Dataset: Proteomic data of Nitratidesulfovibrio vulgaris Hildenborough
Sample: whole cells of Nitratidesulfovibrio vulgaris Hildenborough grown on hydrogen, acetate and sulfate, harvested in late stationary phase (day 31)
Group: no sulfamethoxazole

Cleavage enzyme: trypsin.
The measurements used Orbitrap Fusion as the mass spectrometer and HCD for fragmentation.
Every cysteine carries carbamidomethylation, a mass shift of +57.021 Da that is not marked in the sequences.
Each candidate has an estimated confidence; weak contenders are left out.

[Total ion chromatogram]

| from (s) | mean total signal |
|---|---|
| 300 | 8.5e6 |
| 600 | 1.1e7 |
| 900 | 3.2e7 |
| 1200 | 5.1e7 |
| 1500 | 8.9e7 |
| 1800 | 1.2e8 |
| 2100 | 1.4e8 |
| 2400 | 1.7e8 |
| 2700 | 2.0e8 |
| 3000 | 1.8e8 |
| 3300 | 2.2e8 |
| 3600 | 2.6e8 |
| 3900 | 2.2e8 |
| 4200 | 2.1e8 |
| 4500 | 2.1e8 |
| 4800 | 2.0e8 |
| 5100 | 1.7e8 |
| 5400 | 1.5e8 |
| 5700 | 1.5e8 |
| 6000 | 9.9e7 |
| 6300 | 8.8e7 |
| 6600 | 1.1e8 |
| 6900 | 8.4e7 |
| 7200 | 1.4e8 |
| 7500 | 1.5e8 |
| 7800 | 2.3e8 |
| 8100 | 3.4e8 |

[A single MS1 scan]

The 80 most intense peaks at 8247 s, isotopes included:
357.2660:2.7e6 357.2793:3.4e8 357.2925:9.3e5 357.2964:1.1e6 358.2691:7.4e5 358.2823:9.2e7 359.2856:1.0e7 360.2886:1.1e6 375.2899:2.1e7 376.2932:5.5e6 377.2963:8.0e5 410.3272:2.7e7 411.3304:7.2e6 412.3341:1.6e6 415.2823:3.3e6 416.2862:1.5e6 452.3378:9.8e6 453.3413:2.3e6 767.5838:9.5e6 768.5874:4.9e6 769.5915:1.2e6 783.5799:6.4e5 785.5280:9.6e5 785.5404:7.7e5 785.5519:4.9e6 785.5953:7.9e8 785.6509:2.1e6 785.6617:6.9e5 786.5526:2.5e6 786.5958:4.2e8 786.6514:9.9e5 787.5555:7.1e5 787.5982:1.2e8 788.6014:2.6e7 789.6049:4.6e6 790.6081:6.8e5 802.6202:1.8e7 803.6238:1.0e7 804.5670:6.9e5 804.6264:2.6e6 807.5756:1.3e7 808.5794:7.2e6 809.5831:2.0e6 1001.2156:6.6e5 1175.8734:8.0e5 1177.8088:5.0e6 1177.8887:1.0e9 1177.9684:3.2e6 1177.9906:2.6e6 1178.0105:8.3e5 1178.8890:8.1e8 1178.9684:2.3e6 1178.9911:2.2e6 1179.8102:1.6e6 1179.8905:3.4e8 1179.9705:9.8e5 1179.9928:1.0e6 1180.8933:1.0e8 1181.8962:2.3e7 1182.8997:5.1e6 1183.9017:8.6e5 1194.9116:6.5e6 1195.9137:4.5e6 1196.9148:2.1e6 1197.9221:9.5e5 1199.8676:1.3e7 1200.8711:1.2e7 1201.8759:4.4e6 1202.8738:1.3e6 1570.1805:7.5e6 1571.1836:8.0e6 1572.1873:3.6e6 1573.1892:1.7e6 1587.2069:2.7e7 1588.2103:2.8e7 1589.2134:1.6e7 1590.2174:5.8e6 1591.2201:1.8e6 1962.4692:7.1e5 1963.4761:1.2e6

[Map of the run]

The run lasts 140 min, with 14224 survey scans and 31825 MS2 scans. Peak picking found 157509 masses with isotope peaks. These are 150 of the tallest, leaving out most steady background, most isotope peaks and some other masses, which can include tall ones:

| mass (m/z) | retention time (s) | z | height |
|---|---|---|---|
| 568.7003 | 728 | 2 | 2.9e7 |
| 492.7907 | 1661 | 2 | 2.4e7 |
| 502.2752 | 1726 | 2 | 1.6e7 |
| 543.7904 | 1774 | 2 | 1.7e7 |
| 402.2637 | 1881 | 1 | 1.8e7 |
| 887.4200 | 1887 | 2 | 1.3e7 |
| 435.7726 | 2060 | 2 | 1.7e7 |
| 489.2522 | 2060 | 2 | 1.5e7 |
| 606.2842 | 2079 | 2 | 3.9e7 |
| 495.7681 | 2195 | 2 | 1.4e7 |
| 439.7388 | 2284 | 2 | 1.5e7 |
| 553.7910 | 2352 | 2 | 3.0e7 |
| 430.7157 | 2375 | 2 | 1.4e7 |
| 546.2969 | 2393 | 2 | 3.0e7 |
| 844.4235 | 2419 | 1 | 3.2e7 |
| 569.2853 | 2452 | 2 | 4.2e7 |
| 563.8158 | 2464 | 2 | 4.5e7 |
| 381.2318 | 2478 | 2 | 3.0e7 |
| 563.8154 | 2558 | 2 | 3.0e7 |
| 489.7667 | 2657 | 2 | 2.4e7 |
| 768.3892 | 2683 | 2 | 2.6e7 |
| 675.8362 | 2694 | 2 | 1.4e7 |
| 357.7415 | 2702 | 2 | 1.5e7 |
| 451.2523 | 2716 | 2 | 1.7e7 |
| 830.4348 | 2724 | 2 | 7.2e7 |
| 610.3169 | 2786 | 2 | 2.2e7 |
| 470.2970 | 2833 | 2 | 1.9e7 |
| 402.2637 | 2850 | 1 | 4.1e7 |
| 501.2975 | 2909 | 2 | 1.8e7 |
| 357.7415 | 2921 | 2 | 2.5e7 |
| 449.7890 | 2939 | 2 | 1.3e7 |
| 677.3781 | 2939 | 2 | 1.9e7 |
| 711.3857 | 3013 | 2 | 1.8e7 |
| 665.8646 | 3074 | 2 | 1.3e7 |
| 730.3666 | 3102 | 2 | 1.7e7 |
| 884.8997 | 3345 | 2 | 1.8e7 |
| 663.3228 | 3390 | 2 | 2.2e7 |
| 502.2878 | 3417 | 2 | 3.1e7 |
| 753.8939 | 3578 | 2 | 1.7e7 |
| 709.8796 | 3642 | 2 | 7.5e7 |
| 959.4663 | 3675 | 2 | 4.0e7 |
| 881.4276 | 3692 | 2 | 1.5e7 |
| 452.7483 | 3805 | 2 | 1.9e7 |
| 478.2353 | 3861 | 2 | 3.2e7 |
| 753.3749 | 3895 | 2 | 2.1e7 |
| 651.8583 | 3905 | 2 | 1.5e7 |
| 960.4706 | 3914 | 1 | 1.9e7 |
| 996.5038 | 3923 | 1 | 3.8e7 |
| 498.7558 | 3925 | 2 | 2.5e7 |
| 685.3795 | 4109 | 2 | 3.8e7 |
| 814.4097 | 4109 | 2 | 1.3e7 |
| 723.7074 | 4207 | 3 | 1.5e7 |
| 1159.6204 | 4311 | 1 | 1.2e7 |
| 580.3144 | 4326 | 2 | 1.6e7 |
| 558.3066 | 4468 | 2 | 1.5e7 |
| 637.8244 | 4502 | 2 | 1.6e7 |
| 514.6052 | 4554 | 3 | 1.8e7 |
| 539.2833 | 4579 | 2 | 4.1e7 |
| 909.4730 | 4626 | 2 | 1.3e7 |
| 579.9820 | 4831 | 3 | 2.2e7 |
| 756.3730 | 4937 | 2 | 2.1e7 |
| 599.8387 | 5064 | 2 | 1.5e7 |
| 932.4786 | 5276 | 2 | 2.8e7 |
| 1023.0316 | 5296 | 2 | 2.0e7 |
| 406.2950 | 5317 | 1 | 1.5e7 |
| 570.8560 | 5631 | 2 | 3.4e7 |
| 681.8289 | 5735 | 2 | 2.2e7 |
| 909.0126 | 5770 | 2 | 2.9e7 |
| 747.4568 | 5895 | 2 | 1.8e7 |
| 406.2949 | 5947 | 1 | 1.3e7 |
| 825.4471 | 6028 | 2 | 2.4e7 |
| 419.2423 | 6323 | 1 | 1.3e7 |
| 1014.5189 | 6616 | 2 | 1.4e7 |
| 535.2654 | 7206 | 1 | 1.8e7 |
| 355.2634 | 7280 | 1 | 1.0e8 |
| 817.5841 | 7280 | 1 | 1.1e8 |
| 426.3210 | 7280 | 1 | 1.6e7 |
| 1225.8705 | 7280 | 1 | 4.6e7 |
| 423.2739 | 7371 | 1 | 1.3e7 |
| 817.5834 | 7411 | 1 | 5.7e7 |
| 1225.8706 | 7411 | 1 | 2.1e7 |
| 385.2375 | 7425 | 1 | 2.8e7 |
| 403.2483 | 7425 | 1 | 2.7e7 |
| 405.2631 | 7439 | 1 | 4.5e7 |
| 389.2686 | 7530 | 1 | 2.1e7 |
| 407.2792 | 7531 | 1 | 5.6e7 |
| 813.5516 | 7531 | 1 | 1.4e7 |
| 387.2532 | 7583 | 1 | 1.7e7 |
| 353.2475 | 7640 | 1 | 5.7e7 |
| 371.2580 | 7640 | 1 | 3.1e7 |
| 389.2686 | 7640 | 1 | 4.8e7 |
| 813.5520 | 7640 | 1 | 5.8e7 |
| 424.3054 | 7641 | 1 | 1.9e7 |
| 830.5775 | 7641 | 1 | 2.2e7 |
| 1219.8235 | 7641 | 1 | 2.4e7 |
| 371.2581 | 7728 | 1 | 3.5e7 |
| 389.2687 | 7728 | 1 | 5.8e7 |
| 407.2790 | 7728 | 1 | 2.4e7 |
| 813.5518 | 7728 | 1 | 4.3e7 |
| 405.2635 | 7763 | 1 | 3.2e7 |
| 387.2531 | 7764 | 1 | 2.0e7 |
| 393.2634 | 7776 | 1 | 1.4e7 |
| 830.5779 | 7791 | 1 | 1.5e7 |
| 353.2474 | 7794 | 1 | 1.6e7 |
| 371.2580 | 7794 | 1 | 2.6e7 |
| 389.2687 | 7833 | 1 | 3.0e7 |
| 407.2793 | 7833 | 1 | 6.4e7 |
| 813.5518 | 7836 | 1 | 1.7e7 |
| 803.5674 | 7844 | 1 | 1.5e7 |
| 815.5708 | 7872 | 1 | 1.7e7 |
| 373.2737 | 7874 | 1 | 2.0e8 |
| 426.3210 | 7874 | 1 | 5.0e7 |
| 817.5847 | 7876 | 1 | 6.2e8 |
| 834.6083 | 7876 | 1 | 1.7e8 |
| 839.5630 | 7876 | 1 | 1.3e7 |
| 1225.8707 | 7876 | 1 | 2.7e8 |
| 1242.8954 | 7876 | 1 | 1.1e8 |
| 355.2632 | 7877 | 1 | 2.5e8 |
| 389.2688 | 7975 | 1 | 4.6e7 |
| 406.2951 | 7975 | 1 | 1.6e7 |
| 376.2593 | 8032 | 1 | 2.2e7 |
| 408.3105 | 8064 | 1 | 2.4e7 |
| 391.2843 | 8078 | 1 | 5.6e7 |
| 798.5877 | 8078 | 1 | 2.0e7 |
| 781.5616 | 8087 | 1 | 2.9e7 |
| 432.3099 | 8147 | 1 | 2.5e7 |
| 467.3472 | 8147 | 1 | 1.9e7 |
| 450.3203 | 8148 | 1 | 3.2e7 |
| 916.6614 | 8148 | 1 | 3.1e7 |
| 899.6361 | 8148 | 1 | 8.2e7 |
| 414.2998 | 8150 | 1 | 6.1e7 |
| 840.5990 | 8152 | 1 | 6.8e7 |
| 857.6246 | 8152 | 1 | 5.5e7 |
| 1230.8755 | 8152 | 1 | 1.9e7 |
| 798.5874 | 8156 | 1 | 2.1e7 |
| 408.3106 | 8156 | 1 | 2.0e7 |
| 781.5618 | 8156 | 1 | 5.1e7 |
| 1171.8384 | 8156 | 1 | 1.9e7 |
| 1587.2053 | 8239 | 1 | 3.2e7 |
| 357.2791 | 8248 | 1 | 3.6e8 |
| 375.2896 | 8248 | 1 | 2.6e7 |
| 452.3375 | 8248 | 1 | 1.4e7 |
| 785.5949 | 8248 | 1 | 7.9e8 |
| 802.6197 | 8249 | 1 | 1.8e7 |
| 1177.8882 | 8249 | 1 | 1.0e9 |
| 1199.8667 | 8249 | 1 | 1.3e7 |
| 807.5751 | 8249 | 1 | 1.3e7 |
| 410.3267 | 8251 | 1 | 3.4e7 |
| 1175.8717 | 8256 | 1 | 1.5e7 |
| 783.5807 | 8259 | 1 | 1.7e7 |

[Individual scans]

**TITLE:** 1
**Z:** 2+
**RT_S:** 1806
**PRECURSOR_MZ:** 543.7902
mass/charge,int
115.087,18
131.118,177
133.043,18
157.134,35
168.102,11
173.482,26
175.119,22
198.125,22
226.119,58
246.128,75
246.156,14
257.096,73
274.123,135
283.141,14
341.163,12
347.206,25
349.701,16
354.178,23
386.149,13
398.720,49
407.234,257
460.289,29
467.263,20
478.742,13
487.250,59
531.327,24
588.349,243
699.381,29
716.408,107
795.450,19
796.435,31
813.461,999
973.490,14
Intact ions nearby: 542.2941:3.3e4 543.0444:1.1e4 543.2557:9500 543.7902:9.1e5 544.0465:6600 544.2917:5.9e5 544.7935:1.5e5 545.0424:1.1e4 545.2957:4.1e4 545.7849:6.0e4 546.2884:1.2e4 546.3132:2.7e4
Sequence: ICPQGAITAR (high, 99%)
Fragment matches: Imm-C(cam) 133.043; y1 175.119; internal PQ-CO 198.125; internal PQ 226.119; a2 246.128; y2 246.156; b2 274.123; internal PQG 283.141; y3 347.206; y7-H2O++ 349.701; internal PQGA 354.178; internal CPQ 386.149; y8-NH3++ 398.720; y8++ 407.234; y4 460.289; internal PQGAI 467.263; y9++ 487.250; y5 531.327; y6 588.349; y7-NH3 699.381; y7 716.408; y8-H2O 795.450; y8-NH3 796.435; y8 813.461; y9 973.490

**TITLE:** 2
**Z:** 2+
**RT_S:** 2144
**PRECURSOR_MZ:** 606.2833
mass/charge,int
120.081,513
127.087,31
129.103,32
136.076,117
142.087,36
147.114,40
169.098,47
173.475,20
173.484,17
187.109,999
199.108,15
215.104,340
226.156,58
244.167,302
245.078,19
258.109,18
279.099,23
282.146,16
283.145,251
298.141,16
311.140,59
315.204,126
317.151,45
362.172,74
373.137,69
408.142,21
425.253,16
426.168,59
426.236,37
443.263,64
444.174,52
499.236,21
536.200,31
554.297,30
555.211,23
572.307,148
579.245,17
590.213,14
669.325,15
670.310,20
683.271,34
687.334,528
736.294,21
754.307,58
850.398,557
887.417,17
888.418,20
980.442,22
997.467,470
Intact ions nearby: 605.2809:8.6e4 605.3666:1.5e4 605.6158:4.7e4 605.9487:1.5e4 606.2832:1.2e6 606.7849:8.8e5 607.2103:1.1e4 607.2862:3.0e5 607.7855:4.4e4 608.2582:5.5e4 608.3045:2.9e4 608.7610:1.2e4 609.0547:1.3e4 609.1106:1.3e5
Sequence: DVFYDEQAPK (high, 99%)
Fragment matches: Imm-F 120.081; y1-H2O 129.103; Imm-Y 136.076; y1 147.114; internal AP 169.098; a2 187.109; b2 215.104; y2-H2O 226.156; y2 244.167; internal DE 245.078; internal EQ 258.109; internal YD 279.099; internal FY-CO 283.145; internal FY 311.140; y3 315.204; b3 362.172; internal DEQ 373.137; internal YDE 408.142; y4-H2O 425.253; internal FYD 426.168; y4-NH3 426.236; y4 443.263; internal DEQA 444.174; y8++ 499.236; internal YDEQ 536.200; y5-H2O 554.297; internal FYDE 555.211; y5 572.307; y6-H2O 669.325; y6-NH3 670.310; y6 687.334; y7 850.398; y8-NH3 980.442; y8 997.467

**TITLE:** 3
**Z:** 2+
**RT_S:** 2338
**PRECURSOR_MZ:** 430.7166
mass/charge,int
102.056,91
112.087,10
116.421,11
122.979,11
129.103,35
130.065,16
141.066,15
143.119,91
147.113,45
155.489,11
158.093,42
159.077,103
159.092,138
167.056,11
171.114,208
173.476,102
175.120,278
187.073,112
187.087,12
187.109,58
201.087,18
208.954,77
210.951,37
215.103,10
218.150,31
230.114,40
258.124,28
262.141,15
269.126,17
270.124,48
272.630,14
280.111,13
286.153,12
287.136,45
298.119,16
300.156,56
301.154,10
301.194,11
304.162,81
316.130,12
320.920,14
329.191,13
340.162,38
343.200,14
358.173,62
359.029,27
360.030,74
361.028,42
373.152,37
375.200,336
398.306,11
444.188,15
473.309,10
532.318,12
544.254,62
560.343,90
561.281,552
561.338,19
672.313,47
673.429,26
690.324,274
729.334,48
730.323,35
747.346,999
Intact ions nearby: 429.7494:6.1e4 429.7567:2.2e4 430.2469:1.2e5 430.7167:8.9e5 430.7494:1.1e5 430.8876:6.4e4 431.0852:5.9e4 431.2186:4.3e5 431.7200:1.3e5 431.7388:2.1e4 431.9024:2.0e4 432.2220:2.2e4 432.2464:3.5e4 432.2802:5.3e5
Sequence: LGEWAER (high, 99%)
Fragment matches: Imm-E 102.056; Imm-R-NH3 112.087; a2 143.119; y1-NH3 158.093; internal GE-CO 159.077; Imm-W 159.092; b2 171.114; y1 175.120; internal GE 187.073; internal AE 201.087; internal WA 258.124; y4-NH3++ 272.630; y2-H2O 286.153; y2-NH3 287.136; internal EW-H2O 298.119; b3 300.156; y2 304.162; internal EW 316.130; y3-NH3 358.173; internal GEW 373.152; y3 375.200; internal GEWA 444.188; y4-NH3 544.254; y4 561.281; y5-H2O 672.313; y5 690.324; y6-H2O 729.334; y6-NH3 730.323; y6 747.346

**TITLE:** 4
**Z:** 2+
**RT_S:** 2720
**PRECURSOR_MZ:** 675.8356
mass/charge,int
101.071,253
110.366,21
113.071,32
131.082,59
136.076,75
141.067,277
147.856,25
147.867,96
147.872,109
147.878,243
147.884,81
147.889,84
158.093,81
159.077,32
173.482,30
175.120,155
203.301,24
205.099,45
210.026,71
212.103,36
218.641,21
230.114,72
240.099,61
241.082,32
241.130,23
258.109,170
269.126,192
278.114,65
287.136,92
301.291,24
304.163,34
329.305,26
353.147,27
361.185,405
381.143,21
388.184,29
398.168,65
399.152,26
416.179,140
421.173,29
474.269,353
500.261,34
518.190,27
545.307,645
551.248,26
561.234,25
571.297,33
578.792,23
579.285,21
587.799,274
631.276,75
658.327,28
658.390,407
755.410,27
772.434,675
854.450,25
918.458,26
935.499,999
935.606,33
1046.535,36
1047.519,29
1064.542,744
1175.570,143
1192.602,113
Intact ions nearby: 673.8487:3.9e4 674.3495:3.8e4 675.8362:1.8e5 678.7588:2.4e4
Sequence: GTQEYNLALGER (high, 99%)
Fragment matches: Imm-Q 101.071; a2 131.082; Imm-Y 136.076; b2-H2O 141.067; y1-NH3 158.093; b2 159.077; y1 175.120; internal TQ-H2O 212.103; internal TQ 230.114; internal QE-H2O 240.099; internal QE 258.109; b3-H2O 269.126; internal YN 278.114; b3 287.136; y2 304.163; y3 361.185; a4 388.184; b4-H2O 398.168; b4-NH3 399.152; b4 416.179; internal QEY 421.173; y4 474.269; y5 545.307; b5-H2O 561.234; y10-H2O++ 587.799; y6 658.390; y7-NH3 755.410; y7 772.434; y8 935.499; y9-H2O 1046.535; b10 1047.519; y9 1064.542; y10-NH3 1175.570; y10 1192.602

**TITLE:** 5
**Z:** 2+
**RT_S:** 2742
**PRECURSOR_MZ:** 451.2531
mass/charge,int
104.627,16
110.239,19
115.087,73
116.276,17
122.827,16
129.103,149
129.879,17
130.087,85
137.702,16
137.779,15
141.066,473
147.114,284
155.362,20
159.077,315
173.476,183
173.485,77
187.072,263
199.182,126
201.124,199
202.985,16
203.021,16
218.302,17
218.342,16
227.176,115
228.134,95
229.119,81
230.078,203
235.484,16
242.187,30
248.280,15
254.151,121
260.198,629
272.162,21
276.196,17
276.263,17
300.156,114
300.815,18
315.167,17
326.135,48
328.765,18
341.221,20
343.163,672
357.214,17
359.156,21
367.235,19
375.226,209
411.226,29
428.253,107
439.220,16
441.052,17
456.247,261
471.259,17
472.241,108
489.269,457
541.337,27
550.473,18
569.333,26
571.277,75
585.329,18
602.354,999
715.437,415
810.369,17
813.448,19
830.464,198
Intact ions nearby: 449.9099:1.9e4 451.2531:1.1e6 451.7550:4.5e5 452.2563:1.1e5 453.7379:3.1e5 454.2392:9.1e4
Sequence: ADILNDIK (high, 99%)
Fragment matches: y1-H2O 129.103; y1-NH3 130.087; y1 147.114; a2 159.077; b2 187.072; internal IL-CO 199.182; internal DI-CO 201.124; internal IL 227.176; internal LN 228.134; internal DI 229.119; internal ND 230.078; y2-H2O 242.187; y2 260.198; a3 272.162; b3 300.156; internal ILN 341.221; internal LND 343.163; y3-H2O 357.214; y3 375.226; internal DILN 456.247; y4-H2O 471.259; y4-NH3 472.241; y4 489.269; y5-NH3 585.329; y5 602.354; y6 715.437; y7 830.464

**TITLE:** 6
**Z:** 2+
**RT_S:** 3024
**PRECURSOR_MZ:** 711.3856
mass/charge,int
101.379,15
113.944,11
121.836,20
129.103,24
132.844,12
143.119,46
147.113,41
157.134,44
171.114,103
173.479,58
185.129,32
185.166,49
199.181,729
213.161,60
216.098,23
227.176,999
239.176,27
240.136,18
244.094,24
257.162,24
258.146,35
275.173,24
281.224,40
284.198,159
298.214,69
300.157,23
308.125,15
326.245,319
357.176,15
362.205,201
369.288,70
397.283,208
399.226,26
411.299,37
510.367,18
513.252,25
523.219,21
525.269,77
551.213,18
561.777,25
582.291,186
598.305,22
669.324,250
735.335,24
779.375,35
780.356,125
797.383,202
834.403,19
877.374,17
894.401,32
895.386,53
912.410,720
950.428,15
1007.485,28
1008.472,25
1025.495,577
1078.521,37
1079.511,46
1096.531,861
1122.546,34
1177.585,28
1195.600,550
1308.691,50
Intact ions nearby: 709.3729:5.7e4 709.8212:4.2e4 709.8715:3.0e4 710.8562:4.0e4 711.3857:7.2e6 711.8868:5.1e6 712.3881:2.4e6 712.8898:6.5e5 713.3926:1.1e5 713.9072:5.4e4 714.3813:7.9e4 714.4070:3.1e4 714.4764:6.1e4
Sequence: ILVAIDQSGYSQK (high, 99%)
Fragment matches: y1-H2O 129.103; internal VA-CO 143.119; y1 147.113; internal AI-CO 157.134; internal VA 171.114; internal AI 185.129; internal LV-CO 185.166; a2 199.181; internal LV 213.161; internal QS 216.098; b2 227.176; internal DQ 244.094; y2-H2O 257.162; y2-NH3 258.146; y2 275.173; internal LVA 284.198; internal AID 300.157; internal SGY 308.125; b3 326.245; internal IDQ 357.176; y3 362.205; a4 369.288; b4 397.283; internal VAID 399.226; b5 510.367; y9++ 513.252; y4 525.269; y5 582.291; y11++ 598.305; y6 669.324; y7-H2O 779.375; y7-NH3 780.356; y7 797.383; y8-H2O 894.401; y8-NH3 895.386; y8 912.410; y9-H2O 1007.485; y9-NH3 1008.472; y9 1025.495; y10-H2O 1078.521; y10-NH3 1079.511; y10 1096.531; y11-H2O 1177.585; y11 1195.600; y12 1308.691

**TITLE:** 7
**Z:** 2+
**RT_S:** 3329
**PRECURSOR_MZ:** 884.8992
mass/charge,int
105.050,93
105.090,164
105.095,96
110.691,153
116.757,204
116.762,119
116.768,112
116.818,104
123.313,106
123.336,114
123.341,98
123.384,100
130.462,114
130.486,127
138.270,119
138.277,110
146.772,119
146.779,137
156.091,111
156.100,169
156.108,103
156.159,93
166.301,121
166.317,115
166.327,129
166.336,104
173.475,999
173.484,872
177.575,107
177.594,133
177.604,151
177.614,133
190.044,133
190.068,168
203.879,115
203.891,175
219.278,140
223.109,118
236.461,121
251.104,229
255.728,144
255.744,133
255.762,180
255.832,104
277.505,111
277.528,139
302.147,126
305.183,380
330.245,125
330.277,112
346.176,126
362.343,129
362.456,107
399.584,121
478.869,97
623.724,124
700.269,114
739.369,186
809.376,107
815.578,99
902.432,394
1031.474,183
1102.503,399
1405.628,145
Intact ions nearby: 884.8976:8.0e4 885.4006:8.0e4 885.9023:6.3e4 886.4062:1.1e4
Sequence: YSISDTAEYGDYVTGK (fairly high, 90%)
Fragment matches: a2 223.109; b2 251.104; y3 305.183; b3-H2O 346.176; y7 739.369; y8 902.432; y9 1031.474; y10 1102.503; y13 1405.628

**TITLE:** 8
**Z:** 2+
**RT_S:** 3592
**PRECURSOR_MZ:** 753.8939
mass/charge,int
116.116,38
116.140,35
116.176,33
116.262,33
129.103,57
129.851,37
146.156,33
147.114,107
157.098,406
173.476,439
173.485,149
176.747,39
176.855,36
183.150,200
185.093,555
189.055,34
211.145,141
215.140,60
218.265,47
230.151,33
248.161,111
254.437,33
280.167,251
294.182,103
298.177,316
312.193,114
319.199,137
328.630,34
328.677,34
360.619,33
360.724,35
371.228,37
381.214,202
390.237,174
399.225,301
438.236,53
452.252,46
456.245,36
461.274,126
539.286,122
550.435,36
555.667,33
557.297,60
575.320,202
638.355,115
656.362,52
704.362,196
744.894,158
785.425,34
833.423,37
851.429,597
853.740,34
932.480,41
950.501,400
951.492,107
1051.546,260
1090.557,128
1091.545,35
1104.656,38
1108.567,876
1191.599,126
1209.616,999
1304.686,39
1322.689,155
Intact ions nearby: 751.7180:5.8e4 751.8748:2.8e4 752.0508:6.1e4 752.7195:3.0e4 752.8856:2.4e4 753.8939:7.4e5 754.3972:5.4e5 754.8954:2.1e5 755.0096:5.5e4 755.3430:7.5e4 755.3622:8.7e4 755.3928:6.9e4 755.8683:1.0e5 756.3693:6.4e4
Sequence: SPITGTVFENAAATK (high, 99%)
Fragment matches: y1-H2O 129.103; y1 147.114; a2 157.098; internal PI-CO 183.150; b2 185.093; internal PI 211.145; internal IT 215.140; y2-H2O 230.151; y2 248.161; b3-H2O 280.167; internal PIT-H2O 294.182; b3 298.177; internal PIT 312.193; y3 319.199; a4 371.228; b4-H2O 381.214; y4 390.237; b4 399.225; b5-H2O 438.236; b5 456.245; y5 461.274; b6-H2O 539.286; b6 557.297; y6 575.320; b7-H2O 638.355; b7 656.362; y7 704.362; precursor-H2O++ 744.894; b8-H2O 785.425; y8-H2O 833.423; y8 851.429; b9 932.480; y9 950.501; y10 1051.546; y11-H2O 1090.557; y11-NH3 1091.545; y11 1108.567; y12-H2O 1191.599; y12 1209.616; y13-H2O 1304.686; y13 1322.689

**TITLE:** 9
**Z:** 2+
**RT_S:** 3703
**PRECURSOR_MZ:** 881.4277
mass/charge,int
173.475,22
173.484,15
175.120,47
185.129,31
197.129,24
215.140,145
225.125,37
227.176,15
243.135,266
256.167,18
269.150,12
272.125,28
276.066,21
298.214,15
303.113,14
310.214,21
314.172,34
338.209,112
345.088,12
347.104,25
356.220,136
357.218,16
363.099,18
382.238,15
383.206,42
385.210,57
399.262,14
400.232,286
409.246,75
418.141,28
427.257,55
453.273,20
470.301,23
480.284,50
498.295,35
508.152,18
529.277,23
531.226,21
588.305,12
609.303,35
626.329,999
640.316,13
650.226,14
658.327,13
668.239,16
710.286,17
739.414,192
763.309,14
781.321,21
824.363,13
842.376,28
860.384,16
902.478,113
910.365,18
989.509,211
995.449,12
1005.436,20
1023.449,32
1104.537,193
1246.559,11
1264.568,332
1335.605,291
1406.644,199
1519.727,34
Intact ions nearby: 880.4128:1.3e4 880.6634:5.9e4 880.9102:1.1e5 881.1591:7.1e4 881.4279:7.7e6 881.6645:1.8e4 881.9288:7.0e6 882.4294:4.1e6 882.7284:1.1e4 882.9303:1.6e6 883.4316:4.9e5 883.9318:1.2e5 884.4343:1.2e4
Sequence: ELLAACDSYIPEPQR (high, 99%)
Fragment matches: y1 175.120; internal LA 185.129; a2 215.140; b2-H2O 225.125; internal LL 227.176; b2 243.135; internal LAA 256.167; internal CD 276.066; internal LLA 298.214; internal AAC 303.113; b3-H2O 338.209; internal CDS-H2O 345.088; internal ACD 347.104; b3 356.220; internal CDS 363.099; y3-NH3 383.206; a4 399.262; y3 400.232; b4-H2O 409.246; internal AACD 418.141; b4 427.257; a5 470.301; b5-H2O 480.284; b5 498.295; y4 529.277; y5-NH3 609.303; y5 626.329; b6-H2O 640.316; b6 658.327; y6 739.414; b8-H2O 842.376; b8 860.384; y7 902.478; y8 989.509; a9 995.449; b9-H2O 1005.436; b9 1023.449; y9 1104.537; y10-H2O 1246.559; y10 1264.568; y11 1335.605; y12 1406.644; y13 1519.727

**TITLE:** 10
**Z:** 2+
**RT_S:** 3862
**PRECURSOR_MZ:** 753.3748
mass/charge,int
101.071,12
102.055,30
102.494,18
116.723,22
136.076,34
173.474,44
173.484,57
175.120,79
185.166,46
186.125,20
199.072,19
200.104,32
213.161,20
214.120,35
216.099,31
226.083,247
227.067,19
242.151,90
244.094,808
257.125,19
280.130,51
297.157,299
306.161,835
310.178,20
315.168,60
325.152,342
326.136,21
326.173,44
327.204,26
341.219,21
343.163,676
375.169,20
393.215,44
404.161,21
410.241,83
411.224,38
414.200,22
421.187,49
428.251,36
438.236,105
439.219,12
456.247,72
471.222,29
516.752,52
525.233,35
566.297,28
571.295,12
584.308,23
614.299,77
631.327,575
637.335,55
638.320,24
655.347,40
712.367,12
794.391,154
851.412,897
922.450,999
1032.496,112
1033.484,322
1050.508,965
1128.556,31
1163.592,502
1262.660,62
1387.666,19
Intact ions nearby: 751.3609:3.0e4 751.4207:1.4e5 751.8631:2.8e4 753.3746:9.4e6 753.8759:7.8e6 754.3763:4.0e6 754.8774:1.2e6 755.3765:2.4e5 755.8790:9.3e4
Sequence: ENVIQAGYPLDMR (high, 99%)
Fragment matches: Imm-Q 101.071; a1 102.055; Imm-Y 136.076; y1 175.120; internal VI-CO 185.166; internal NV-CO 186.125; internal QA 200.104; internal VI 213.161; internal NV 214.120; a2 216.099; b2-H2O 226.083; b2-NH3 227.067; internal IQ 242.151; b2 244.094; internal QAG 257.125; y2 306.161; a3 315.168; b3-H2O 325.152; b3-NH3 326.136; internal PLD 326.173; internal NVI 327.204; internal VIQ 341.219; b3 343.163; y3-NH3 404.161; y3 421.187; a4 428.251; b4-H2O 438.236; b4-NH3 439.219; b4 456.247; y9-H2O++ 516.752; b5-H2O 566.297; b5 584.308; y5-NH3 614.299; y5 631.327; b6-H2O 637.335; b6-NH3 638.320; b6 655.347; b7 712.367; y6 794.391; y7 851.412; y8 922.450; y9-H2O 1032.496; y9-NH3 1033.484; y9 1050.508; y10 1163.592; y11 1262.660

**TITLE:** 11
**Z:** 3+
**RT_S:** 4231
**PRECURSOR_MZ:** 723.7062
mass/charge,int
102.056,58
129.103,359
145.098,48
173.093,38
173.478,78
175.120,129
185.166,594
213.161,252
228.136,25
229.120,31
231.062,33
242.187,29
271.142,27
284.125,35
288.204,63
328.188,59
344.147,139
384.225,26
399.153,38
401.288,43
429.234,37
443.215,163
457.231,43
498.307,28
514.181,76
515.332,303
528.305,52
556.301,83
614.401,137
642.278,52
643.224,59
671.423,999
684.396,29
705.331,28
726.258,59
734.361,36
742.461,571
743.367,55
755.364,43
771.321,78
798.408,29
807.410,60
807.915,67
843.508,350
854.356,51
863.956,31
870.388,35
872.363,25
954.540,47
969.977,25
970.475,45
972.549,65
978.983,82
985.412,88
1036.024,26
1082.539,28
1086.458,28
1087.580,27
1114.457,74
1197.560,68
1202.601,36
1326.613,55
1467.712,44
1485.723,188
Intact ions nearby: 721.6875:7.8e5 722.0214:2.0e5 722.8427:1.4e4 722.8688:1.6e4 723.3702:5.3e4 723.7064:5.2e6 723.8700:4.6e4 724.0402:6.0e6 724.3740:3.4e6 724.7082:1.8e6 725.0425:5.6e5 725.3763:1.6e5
Sequence: VLDDIKPADDDETAGVNIIR (high, 99%)
Fragment matches: Imm-E 102.056; internal TA-CO 145.098; internal TA 173.093; y1 175.120; a2 185.166; b2 213.161; internal NI 228.136; internal LD 229.120; internal DD 231.062; internal IK 242.187; internal GVN 271.142; internal PAD 284.125; y2 288.204; b3 328.188; internal LDD 344.147; internal GVNI 384.225; internal PADD 399.153; y3 401.288; b4 443.215; internal LDDI 457.231; y4-NH3 498.307; internal PADDD 514.181; y4 515.332; a5 528.305; b5 556.301; y5 614.401; internal PADDDE 643.224; y6 671.423; b6 684.396; b13-H2O++ 705.331; y14-H2O++ 734.361; y7 742.461; y14++ 743.367; y15-H2O++ 798.408; y15++ 807.410; y15++ isotope 807.915; y8 843.508; y16++ 863.956; y9-H2O 954.540; y18-H2O++ 969.977; y18-NH3++ 970.475; y9 972.549; y18++ 978.983; b10 1082.539; y10 1087.580; b11 1197.560; y11 1202.601; b12 1326.613; y14-H2O 1467.712; y14 1485.723

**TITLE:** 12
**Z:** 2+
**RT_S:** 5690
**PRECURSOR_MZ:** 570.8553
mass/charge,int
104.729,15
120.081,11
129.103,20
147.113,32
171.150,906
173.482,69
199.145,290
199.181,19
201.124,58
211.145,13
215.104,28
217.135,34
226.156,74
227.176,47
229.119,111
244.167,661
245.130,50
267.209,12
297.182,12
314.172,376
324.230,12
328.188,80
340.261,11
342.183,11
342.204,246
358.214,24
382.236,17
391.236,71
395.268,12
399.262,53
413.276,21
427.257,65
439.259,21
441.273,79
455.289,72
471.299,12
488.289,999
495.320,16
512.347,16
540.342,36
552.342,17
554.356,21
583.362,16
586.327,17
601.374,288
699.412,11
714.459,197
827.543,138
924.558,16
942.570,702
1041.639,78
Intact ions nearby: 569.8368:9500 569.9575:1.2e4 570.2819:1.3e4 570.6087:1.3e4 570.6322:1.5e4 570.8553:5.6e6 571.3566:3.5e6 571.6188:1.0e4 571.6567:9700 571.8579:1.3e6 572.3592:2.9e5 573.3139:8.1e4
Sequence: VVDLLIPFPK (high, 99%)
Fragment matches: Imm-F 120.081; y1-H2O 129.103; y1 147.113; a2 171.150; b2 199.145; internal LL-CO 199.181; internal DL-CO 201.124; internal IP 211.145; internal VD 215.104; internal PF-CO 217.135; y2-H2O 226.156; internal LL 227.176; internal DL 229.119; y2 244.167; internal PF 245.130; b3 314.172; internal LIP 324.230; internal VDL 328.188; internal LLI 340.261; internal PFP 342.183; internal DLL 342.204; internal IPF 358.214; y3 391.236; a4 399.262; b4 427.257; internal VDLL 441.273; internal DLLI 455.289; internal LIPF 471.299; y4 488.289; a5 512.347; b5 540.342; y5 601.374; y6 714.459; y7 827.543; y8-H2O 924.558; y8 942.570; y9 1041.639

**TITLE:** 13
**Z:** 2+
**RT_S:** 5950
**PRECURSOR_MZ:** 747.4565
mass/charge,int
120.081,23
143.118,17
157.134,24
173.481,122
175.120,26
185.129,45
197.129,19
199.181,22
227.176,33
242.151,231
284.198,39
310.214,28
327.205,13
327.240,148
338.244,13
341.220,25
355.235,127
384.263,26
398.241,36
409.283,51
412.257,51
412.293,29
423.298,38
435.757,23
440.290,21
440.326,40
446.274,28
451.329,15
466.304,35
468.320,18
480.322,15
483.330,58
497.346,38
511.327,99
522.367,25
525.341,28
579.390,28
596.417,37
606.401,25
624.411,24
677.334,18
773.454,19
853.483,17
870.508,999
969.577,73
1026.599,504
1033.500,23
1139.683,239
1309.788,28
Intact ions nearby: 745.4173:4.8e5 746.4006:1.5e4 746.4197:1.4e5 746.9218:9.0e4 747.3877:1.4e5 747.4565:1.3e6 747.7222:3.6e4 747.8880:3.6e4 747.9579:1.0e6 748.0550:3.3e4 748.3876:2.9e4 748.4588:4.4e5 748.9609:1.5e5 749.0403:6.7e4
Sequence: LAGLLGVPVVETVAR (high, 99%)
Fragment matches: a2 157.134; y1 175.120; b2 185.129; internal VP 197.129; internal LL-CO 199.181; internal LL 227.176; b3 242.151; internal GLL 284.198; a4 327.240; internal GLLG 341.220; b4 355.235; y8++ 435.757; a5 440.326; y4 446.274; b5 468.320; a6 497.346; b6 525.341; a7 596.417; b7-H2O 606.401; b7 624.411; y7 773.454; y8-NH3 853.483; y8 870.508; y9 969.577; y10 1026.599; y11 1139.683; y13 1309.788

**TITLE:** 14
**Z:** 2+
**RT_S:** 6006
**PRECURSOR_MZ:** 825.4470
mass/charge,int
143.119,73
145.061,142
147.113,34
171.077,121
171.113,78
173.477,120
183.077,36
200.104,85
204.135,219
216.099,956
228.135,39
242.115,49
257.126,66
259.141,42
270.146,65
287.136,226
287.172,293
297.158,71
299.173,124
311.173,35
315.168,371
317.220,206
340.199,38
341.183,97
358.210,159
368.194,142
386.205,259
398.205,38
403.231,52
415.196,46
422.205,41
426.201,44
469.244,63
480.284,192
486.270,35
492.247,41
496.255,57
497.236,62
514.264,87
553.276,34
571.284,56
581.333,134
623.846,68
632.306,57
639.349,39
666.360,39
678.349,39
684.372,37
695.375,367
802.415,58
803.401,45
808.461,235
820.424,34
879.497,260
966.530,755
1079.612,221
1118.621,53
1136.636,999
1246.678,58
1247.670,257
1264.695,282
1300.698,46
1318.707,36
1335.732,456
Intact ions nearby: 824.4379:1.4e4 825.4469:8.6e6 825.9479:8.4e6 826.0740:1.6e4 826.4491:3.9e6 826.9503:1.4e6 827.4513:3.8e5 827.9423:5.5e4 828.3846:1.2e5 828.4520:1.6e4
Sequence: SGAVAQGLSAINTYLGK (high, 99%)
Fragment matches: internal AV-CO 143.119; b2 145.061; y1 147.113; internal AV 171.113; internal AQ 200.104; y2 204.135; b3 216.099; internal IN 228.135; internal AQG 257.126; a4 287.172; b4-H2O 297.158; internal VAQ 299.173; b4 315.168; y3 317.220; a5 358.210; b5-H2O 368.194; b5 386.205; y4 480.284; a6 486.270; internal INTY 492.247; b6-H2O 496.255; b6-NH3 497.236; b6 514.264; b7-H2O 553.276; b7 571.284; y5 581.333; y12-H2O++ 623.846; b8-H2O 666.360; y6-NH3 678.349; b8 684.372; y6 695.375; y7 808.461; y8 879.497; y9 966.530; y10 1079.612; y11-H2O 1118.621; y11 1136.636; y12-H2O 1246.678; y12-NH3 1247.670; y12 1264.695; y13-NH3 1318.707; y13 1335.732

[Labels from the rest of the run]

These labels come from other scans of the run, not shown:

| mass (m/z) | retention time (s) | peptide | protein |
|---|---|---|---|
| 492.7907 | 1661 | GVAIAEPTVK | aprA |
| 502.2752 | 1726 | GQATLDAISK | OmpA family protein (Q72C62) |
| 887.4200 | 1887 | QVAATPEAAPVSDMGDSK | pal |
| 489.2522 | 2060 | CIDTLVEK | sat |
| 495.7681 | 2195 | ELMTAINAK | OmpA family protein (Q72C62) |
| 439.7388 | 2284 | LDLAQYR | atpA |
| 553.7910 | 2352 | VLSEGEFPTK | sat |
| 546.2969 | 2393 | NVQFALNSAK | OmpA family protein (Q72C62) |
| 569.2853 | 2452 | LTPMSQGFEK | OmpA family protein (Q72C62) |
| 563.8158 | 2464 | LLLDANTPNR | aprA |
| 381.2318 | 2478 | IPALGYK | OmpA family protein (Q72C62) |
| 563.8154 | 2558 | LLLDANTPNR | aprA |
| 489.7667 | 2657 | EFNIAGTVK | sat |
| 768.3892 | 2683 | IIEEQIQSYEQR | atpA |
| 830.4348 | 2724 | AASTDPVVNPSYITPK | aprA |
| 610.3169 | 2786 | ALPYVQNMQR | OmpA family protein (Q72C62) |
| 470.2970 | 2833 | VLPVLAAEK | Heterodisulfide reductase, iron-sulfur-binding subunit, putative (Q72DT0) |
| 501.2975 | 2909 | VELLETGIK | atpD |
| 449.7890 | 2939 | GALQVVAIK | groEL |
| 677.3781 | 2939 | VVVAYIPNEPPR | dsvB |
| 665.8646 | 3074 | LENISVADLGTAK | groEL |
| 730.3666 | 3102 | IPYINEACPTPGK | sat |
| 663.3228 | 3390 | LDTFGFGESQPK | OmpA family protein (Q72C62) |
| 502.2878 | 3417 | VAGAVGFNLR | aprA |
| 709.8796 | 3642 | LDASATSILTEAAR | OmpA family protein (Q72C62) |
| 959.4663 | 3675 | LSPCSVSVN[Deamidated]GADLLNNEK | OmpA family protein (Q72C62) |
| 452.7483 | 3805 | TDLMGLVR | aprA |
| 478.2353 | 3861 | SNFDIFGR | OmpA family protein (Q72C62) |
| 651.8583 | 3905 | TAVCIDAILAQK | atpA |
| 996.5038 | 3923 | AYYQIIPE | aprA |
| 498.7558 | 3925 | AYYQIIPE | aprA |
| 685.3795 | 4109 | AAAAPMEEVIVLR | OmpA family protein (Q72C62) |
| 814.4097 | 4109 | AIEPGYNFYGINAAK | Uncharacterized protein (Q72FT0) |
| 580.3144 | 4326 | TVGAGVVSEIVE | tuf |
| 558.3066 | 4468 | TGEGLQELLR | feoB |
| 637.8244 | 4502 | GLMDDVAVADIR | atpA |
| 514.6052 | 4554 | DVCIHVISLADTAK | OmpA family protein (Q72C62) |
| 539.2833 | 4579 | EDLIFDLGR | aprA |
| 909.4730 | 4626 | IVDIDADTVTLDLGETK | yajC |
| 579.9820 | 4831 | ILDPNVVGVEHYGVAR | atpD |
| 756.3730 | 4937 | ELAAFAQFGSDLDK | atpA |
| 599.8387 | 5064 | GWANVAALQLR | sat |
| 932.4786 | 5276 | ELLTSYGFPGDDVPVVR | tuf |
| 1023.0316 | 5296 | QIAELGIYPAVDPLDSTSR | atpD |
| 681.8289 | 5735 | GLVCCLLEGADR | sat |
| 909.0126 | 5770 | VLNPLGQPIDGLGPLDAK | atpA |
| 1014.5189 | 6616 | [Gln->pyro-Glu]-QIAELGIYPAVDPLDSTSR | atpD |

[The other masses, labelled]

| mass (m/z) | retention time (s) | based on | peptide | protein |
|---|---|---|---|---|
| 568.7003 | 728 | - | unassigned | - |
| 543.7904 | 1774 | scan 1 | ICPQGAITAR | aprB |
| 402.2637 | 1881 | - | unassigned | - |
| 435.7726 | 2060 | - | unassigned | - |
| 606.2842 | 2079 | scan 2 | DVFYDEQAPK | OmpA family protein (Q72C62) |
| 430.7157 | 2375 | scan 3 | LGEWAER | dsvB |
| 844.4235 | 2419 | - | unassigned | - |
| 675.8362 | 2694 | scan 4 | GTQEYNLALGER | pal |
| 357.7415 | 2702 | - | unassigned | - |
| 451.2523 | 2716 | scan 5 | ADILNDIK | atpA |
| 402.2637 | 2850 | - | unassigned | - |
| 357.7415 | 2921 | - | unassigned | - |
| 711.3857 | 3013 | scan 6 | ILVAIDQSGYSQK | Universal stress protein family (Q72A97) |
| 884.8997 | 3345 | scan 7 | YSISDTAEYGDYVTGK | ilvC |
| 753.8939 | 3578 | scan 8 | SPITGTVFENAAATK | Reductase, iron-sulfur binding subunit, putative (Q72CJ4) |
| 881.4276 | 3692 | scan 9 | ELLAACDSYIPEPQR | tuf |
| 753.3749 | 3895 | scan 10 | ENVIQAGYPLDMR | sat |
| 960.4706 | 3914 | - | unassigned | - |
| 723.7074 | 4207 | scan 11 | VLDDIKPADDDETAGVNIIR | groEL |
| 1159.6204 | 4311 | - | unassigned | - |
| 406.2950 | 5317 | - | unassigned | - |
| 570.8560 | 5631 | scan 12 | VVDLLIPFPK | atpD |
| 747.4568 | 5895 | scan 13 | LAGLLGVPVVETVAR | feoB |
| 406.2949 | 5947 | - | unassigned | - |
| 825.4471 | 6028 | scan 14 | SGAVAQGLSAINTYLGK | aprA |
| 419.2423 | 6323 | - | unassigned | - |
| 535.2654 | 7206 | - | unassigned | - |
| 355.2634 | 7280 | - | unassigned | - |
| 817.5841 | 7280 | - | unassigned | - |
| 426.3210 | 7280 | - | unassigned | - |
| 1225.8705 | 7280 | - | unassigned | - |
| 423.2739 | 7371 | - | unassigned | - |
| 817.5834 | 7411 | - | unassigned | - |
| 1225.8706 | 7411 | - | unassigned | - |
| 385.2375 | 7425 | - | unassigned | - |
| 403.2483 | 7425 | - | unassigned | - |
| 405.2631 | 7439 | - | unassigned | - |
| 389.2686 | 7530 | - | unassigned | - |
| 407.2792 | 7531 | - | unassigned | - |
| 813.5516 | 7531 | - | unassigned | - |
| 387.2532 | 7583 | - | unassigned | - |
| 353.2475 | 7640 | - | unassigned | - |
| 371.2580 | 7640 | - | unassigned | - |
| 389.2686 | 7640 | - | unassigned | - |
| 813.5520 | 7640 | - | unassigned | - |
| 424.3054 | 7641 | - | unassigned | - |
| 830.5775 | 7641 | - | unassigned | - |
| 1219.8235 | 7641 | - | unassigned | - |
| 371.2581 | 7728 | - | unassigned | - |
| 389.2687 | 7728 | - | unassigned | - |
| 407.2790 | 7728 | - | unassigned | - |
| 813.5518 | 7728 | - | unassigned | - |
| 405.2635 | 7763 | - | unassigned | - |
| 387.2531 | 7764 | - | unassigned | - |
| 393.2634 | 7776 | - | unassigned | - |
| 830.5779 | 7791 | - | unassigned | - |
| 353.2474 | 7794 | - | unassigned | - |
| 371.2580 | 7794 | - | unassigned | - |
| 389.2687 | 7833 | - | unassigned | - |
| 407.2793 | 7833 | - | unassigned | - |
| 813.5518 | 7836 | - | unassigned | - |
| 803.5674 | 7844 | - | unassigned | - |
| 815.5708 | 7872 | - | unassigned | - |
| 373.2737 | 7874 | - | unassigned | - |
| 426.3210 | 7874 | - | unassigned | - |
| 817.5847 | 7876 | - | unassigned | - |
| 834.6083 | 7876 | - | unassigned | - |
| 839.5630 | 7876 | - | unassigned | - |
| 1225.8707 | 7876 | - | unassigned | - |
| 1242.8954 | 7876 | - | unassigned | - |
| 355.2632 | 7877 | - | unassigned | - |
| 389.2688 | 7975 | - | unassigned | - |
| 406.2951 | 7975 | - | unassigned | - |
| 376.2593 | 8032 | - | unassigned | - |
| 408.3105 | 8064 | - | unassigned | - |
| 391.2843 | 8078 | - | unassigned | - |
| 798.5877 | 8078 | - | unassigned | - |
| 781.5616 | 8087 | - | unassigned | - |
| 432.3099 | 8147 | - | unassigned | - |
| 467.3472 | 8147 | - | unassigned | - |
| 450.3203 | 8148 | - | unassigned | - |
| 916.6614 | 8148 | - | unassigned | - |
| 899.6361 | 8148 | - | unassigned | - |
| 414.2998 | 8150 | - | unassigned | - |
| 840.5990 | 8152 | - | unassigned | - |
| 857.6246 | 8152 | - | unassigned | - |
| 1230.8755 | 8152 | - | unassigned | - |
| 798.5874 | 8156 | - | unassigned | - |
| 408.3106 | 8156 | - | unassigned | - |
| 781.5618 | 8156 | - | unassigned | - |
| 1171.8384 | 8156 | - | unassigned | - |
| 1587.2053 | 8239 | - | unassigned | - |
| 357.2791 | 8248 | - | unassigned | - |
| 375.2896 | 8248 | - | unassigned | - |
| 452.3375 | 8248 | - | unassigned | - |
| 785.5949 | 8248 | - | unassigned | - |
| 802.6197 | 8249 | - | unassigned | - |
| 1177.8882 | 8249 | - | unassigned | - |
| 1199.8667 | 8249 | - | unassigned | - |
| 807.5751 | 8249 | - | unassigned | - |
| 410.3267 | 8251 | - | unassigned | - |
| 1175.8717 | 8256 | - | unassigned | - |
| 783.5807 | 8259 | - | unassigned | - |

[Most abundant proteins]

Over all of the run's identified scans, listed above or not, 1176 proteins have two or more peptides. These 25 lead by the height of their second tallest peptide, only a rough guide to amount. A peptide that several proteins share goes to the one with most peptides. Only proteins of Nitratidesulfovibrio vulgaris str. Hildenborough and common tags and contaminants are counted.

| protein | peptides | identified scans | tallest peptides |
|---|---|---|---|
| Adenylyl-sulphate reductase, alpha subunit (aprA, Q72DT2) | 71 | 499 | 7.2e7 4.5e7 4.1e7 |
| OmpA family protein (DVU_1422, Q72C62) | 44 | 555 | 7.5e7 4.2e7 4.0e7 |
| ATP synthase subunit beta (atpD, Q72E04) | 34 | 305 | 3.6e7 3.4e7 2.2e7 |
| ATP synthase subunit alpha (atpA, Q72E02) | 55 | 358 | 2.9e7 2.6e7 2.1e7 |
| sulfate adenylyltransferase (sat, Q72CI8) | 40 | 184 | 3.0e7 2.4e7 2.2e7 |
| Elongation factor Tu (tuf, Q727D5) | 30 | 125 | 2.8e7 1.6e7 1.5e7 |
| Chaperonin GroEL (groEL, Q72AL6) | 54 | 356 | 2.2e7 1.5e7 1.3e7 |
| Ferrous iron transport protein B (feoB, Q728N2) | 42 | 142 | 1.8e7 1.5e7 9.2e6 |
| Sulfite reductase, dissimilatory-type subunit beta (dsvB, P45575) | 31 | 230 | 1.9e7 1.4e7 6.9e6 |
| Peptidoglycan-associated lipoprotein (pal, Q726K3) | 11 | 81 | 1.4e7 1.3e7 8.7e6 |
| Heterodisulfide reductase, iron-sulfur-binding subunit, putative (DVU_0849, Q72DT0) | 46 | 171 | 1.9e7 1.1e7 9.5e6 |
| Glycerol kinase (glpK, Q726H4) | 34 | 150 | 1.1e7 1.1e7 9.9e6 |
| Uncharacterized protein (DVU_0851, Q72DS8) | 16 | 69 | 3.1e7 1.1e7 9.1e6 |
| Heterodisulfide reductase, putative (DVU_0848, Q72DT1) | 23 | 91 | 1.1e7 9.8e6 5.8e6 |
| Pyruvate:ferredoxin oxidoreductase (poR, Q726T1) | 48 | 167 | 1.2e7 9.7e6 9.0e6 |
| Small ribosomal subunit protein uS3 (rpsC, Q72CH4) | 11 | 27 | 1.2e7 9.5e6 6.7e6 |
| Ketol-acid reductoisomerase (NADP(+)) (ilvC, Q72CA6) | 26 | 108 | 1.8e7 9.1e6 8.5e6 |
| Sulfite reductase, dissimilatory-type subunit alpha (dsvA, P45574) | 28 | 93 | 1.2e7 9.1e6 5.8e6 |
| Trypsin (P00761, Sus scrofa), a common contaminant | 9 | 39 | 4.6e7 8.8e6 4.3e6 |
| Small ribosomal subunit protein uS7 (rpsG, Q72CI4) | 10 | 33 | 1.1e7 8.8e6 3.1e6 |
| L-lactate permease (DVU_3026, Q726T0) | 7 | 14 | 1.2e7 8.3e6 4.7e6 |
| ATP synthase gamma chain (atpG, Q72E03) | 13 | 67 | 9.4e6 7.9e6 6.3e6 |
| Adenylylsulphate reductase, beta subunit (aprB, Q72DT3) | 24 | 87 | 1.7e7 7.7e6 5.2e6 |
| Universal stress protein family (DVU_2100, Q72A97) | 10 | 40 | 1.8e7 7.6e6 4.5e6 |
| Aldehyde:ferredoxin oxidoreductase, tungsten-containing (aor, Q72CV4) | 29 | 85 | 7.7e6 7.5e6 7.0e6 |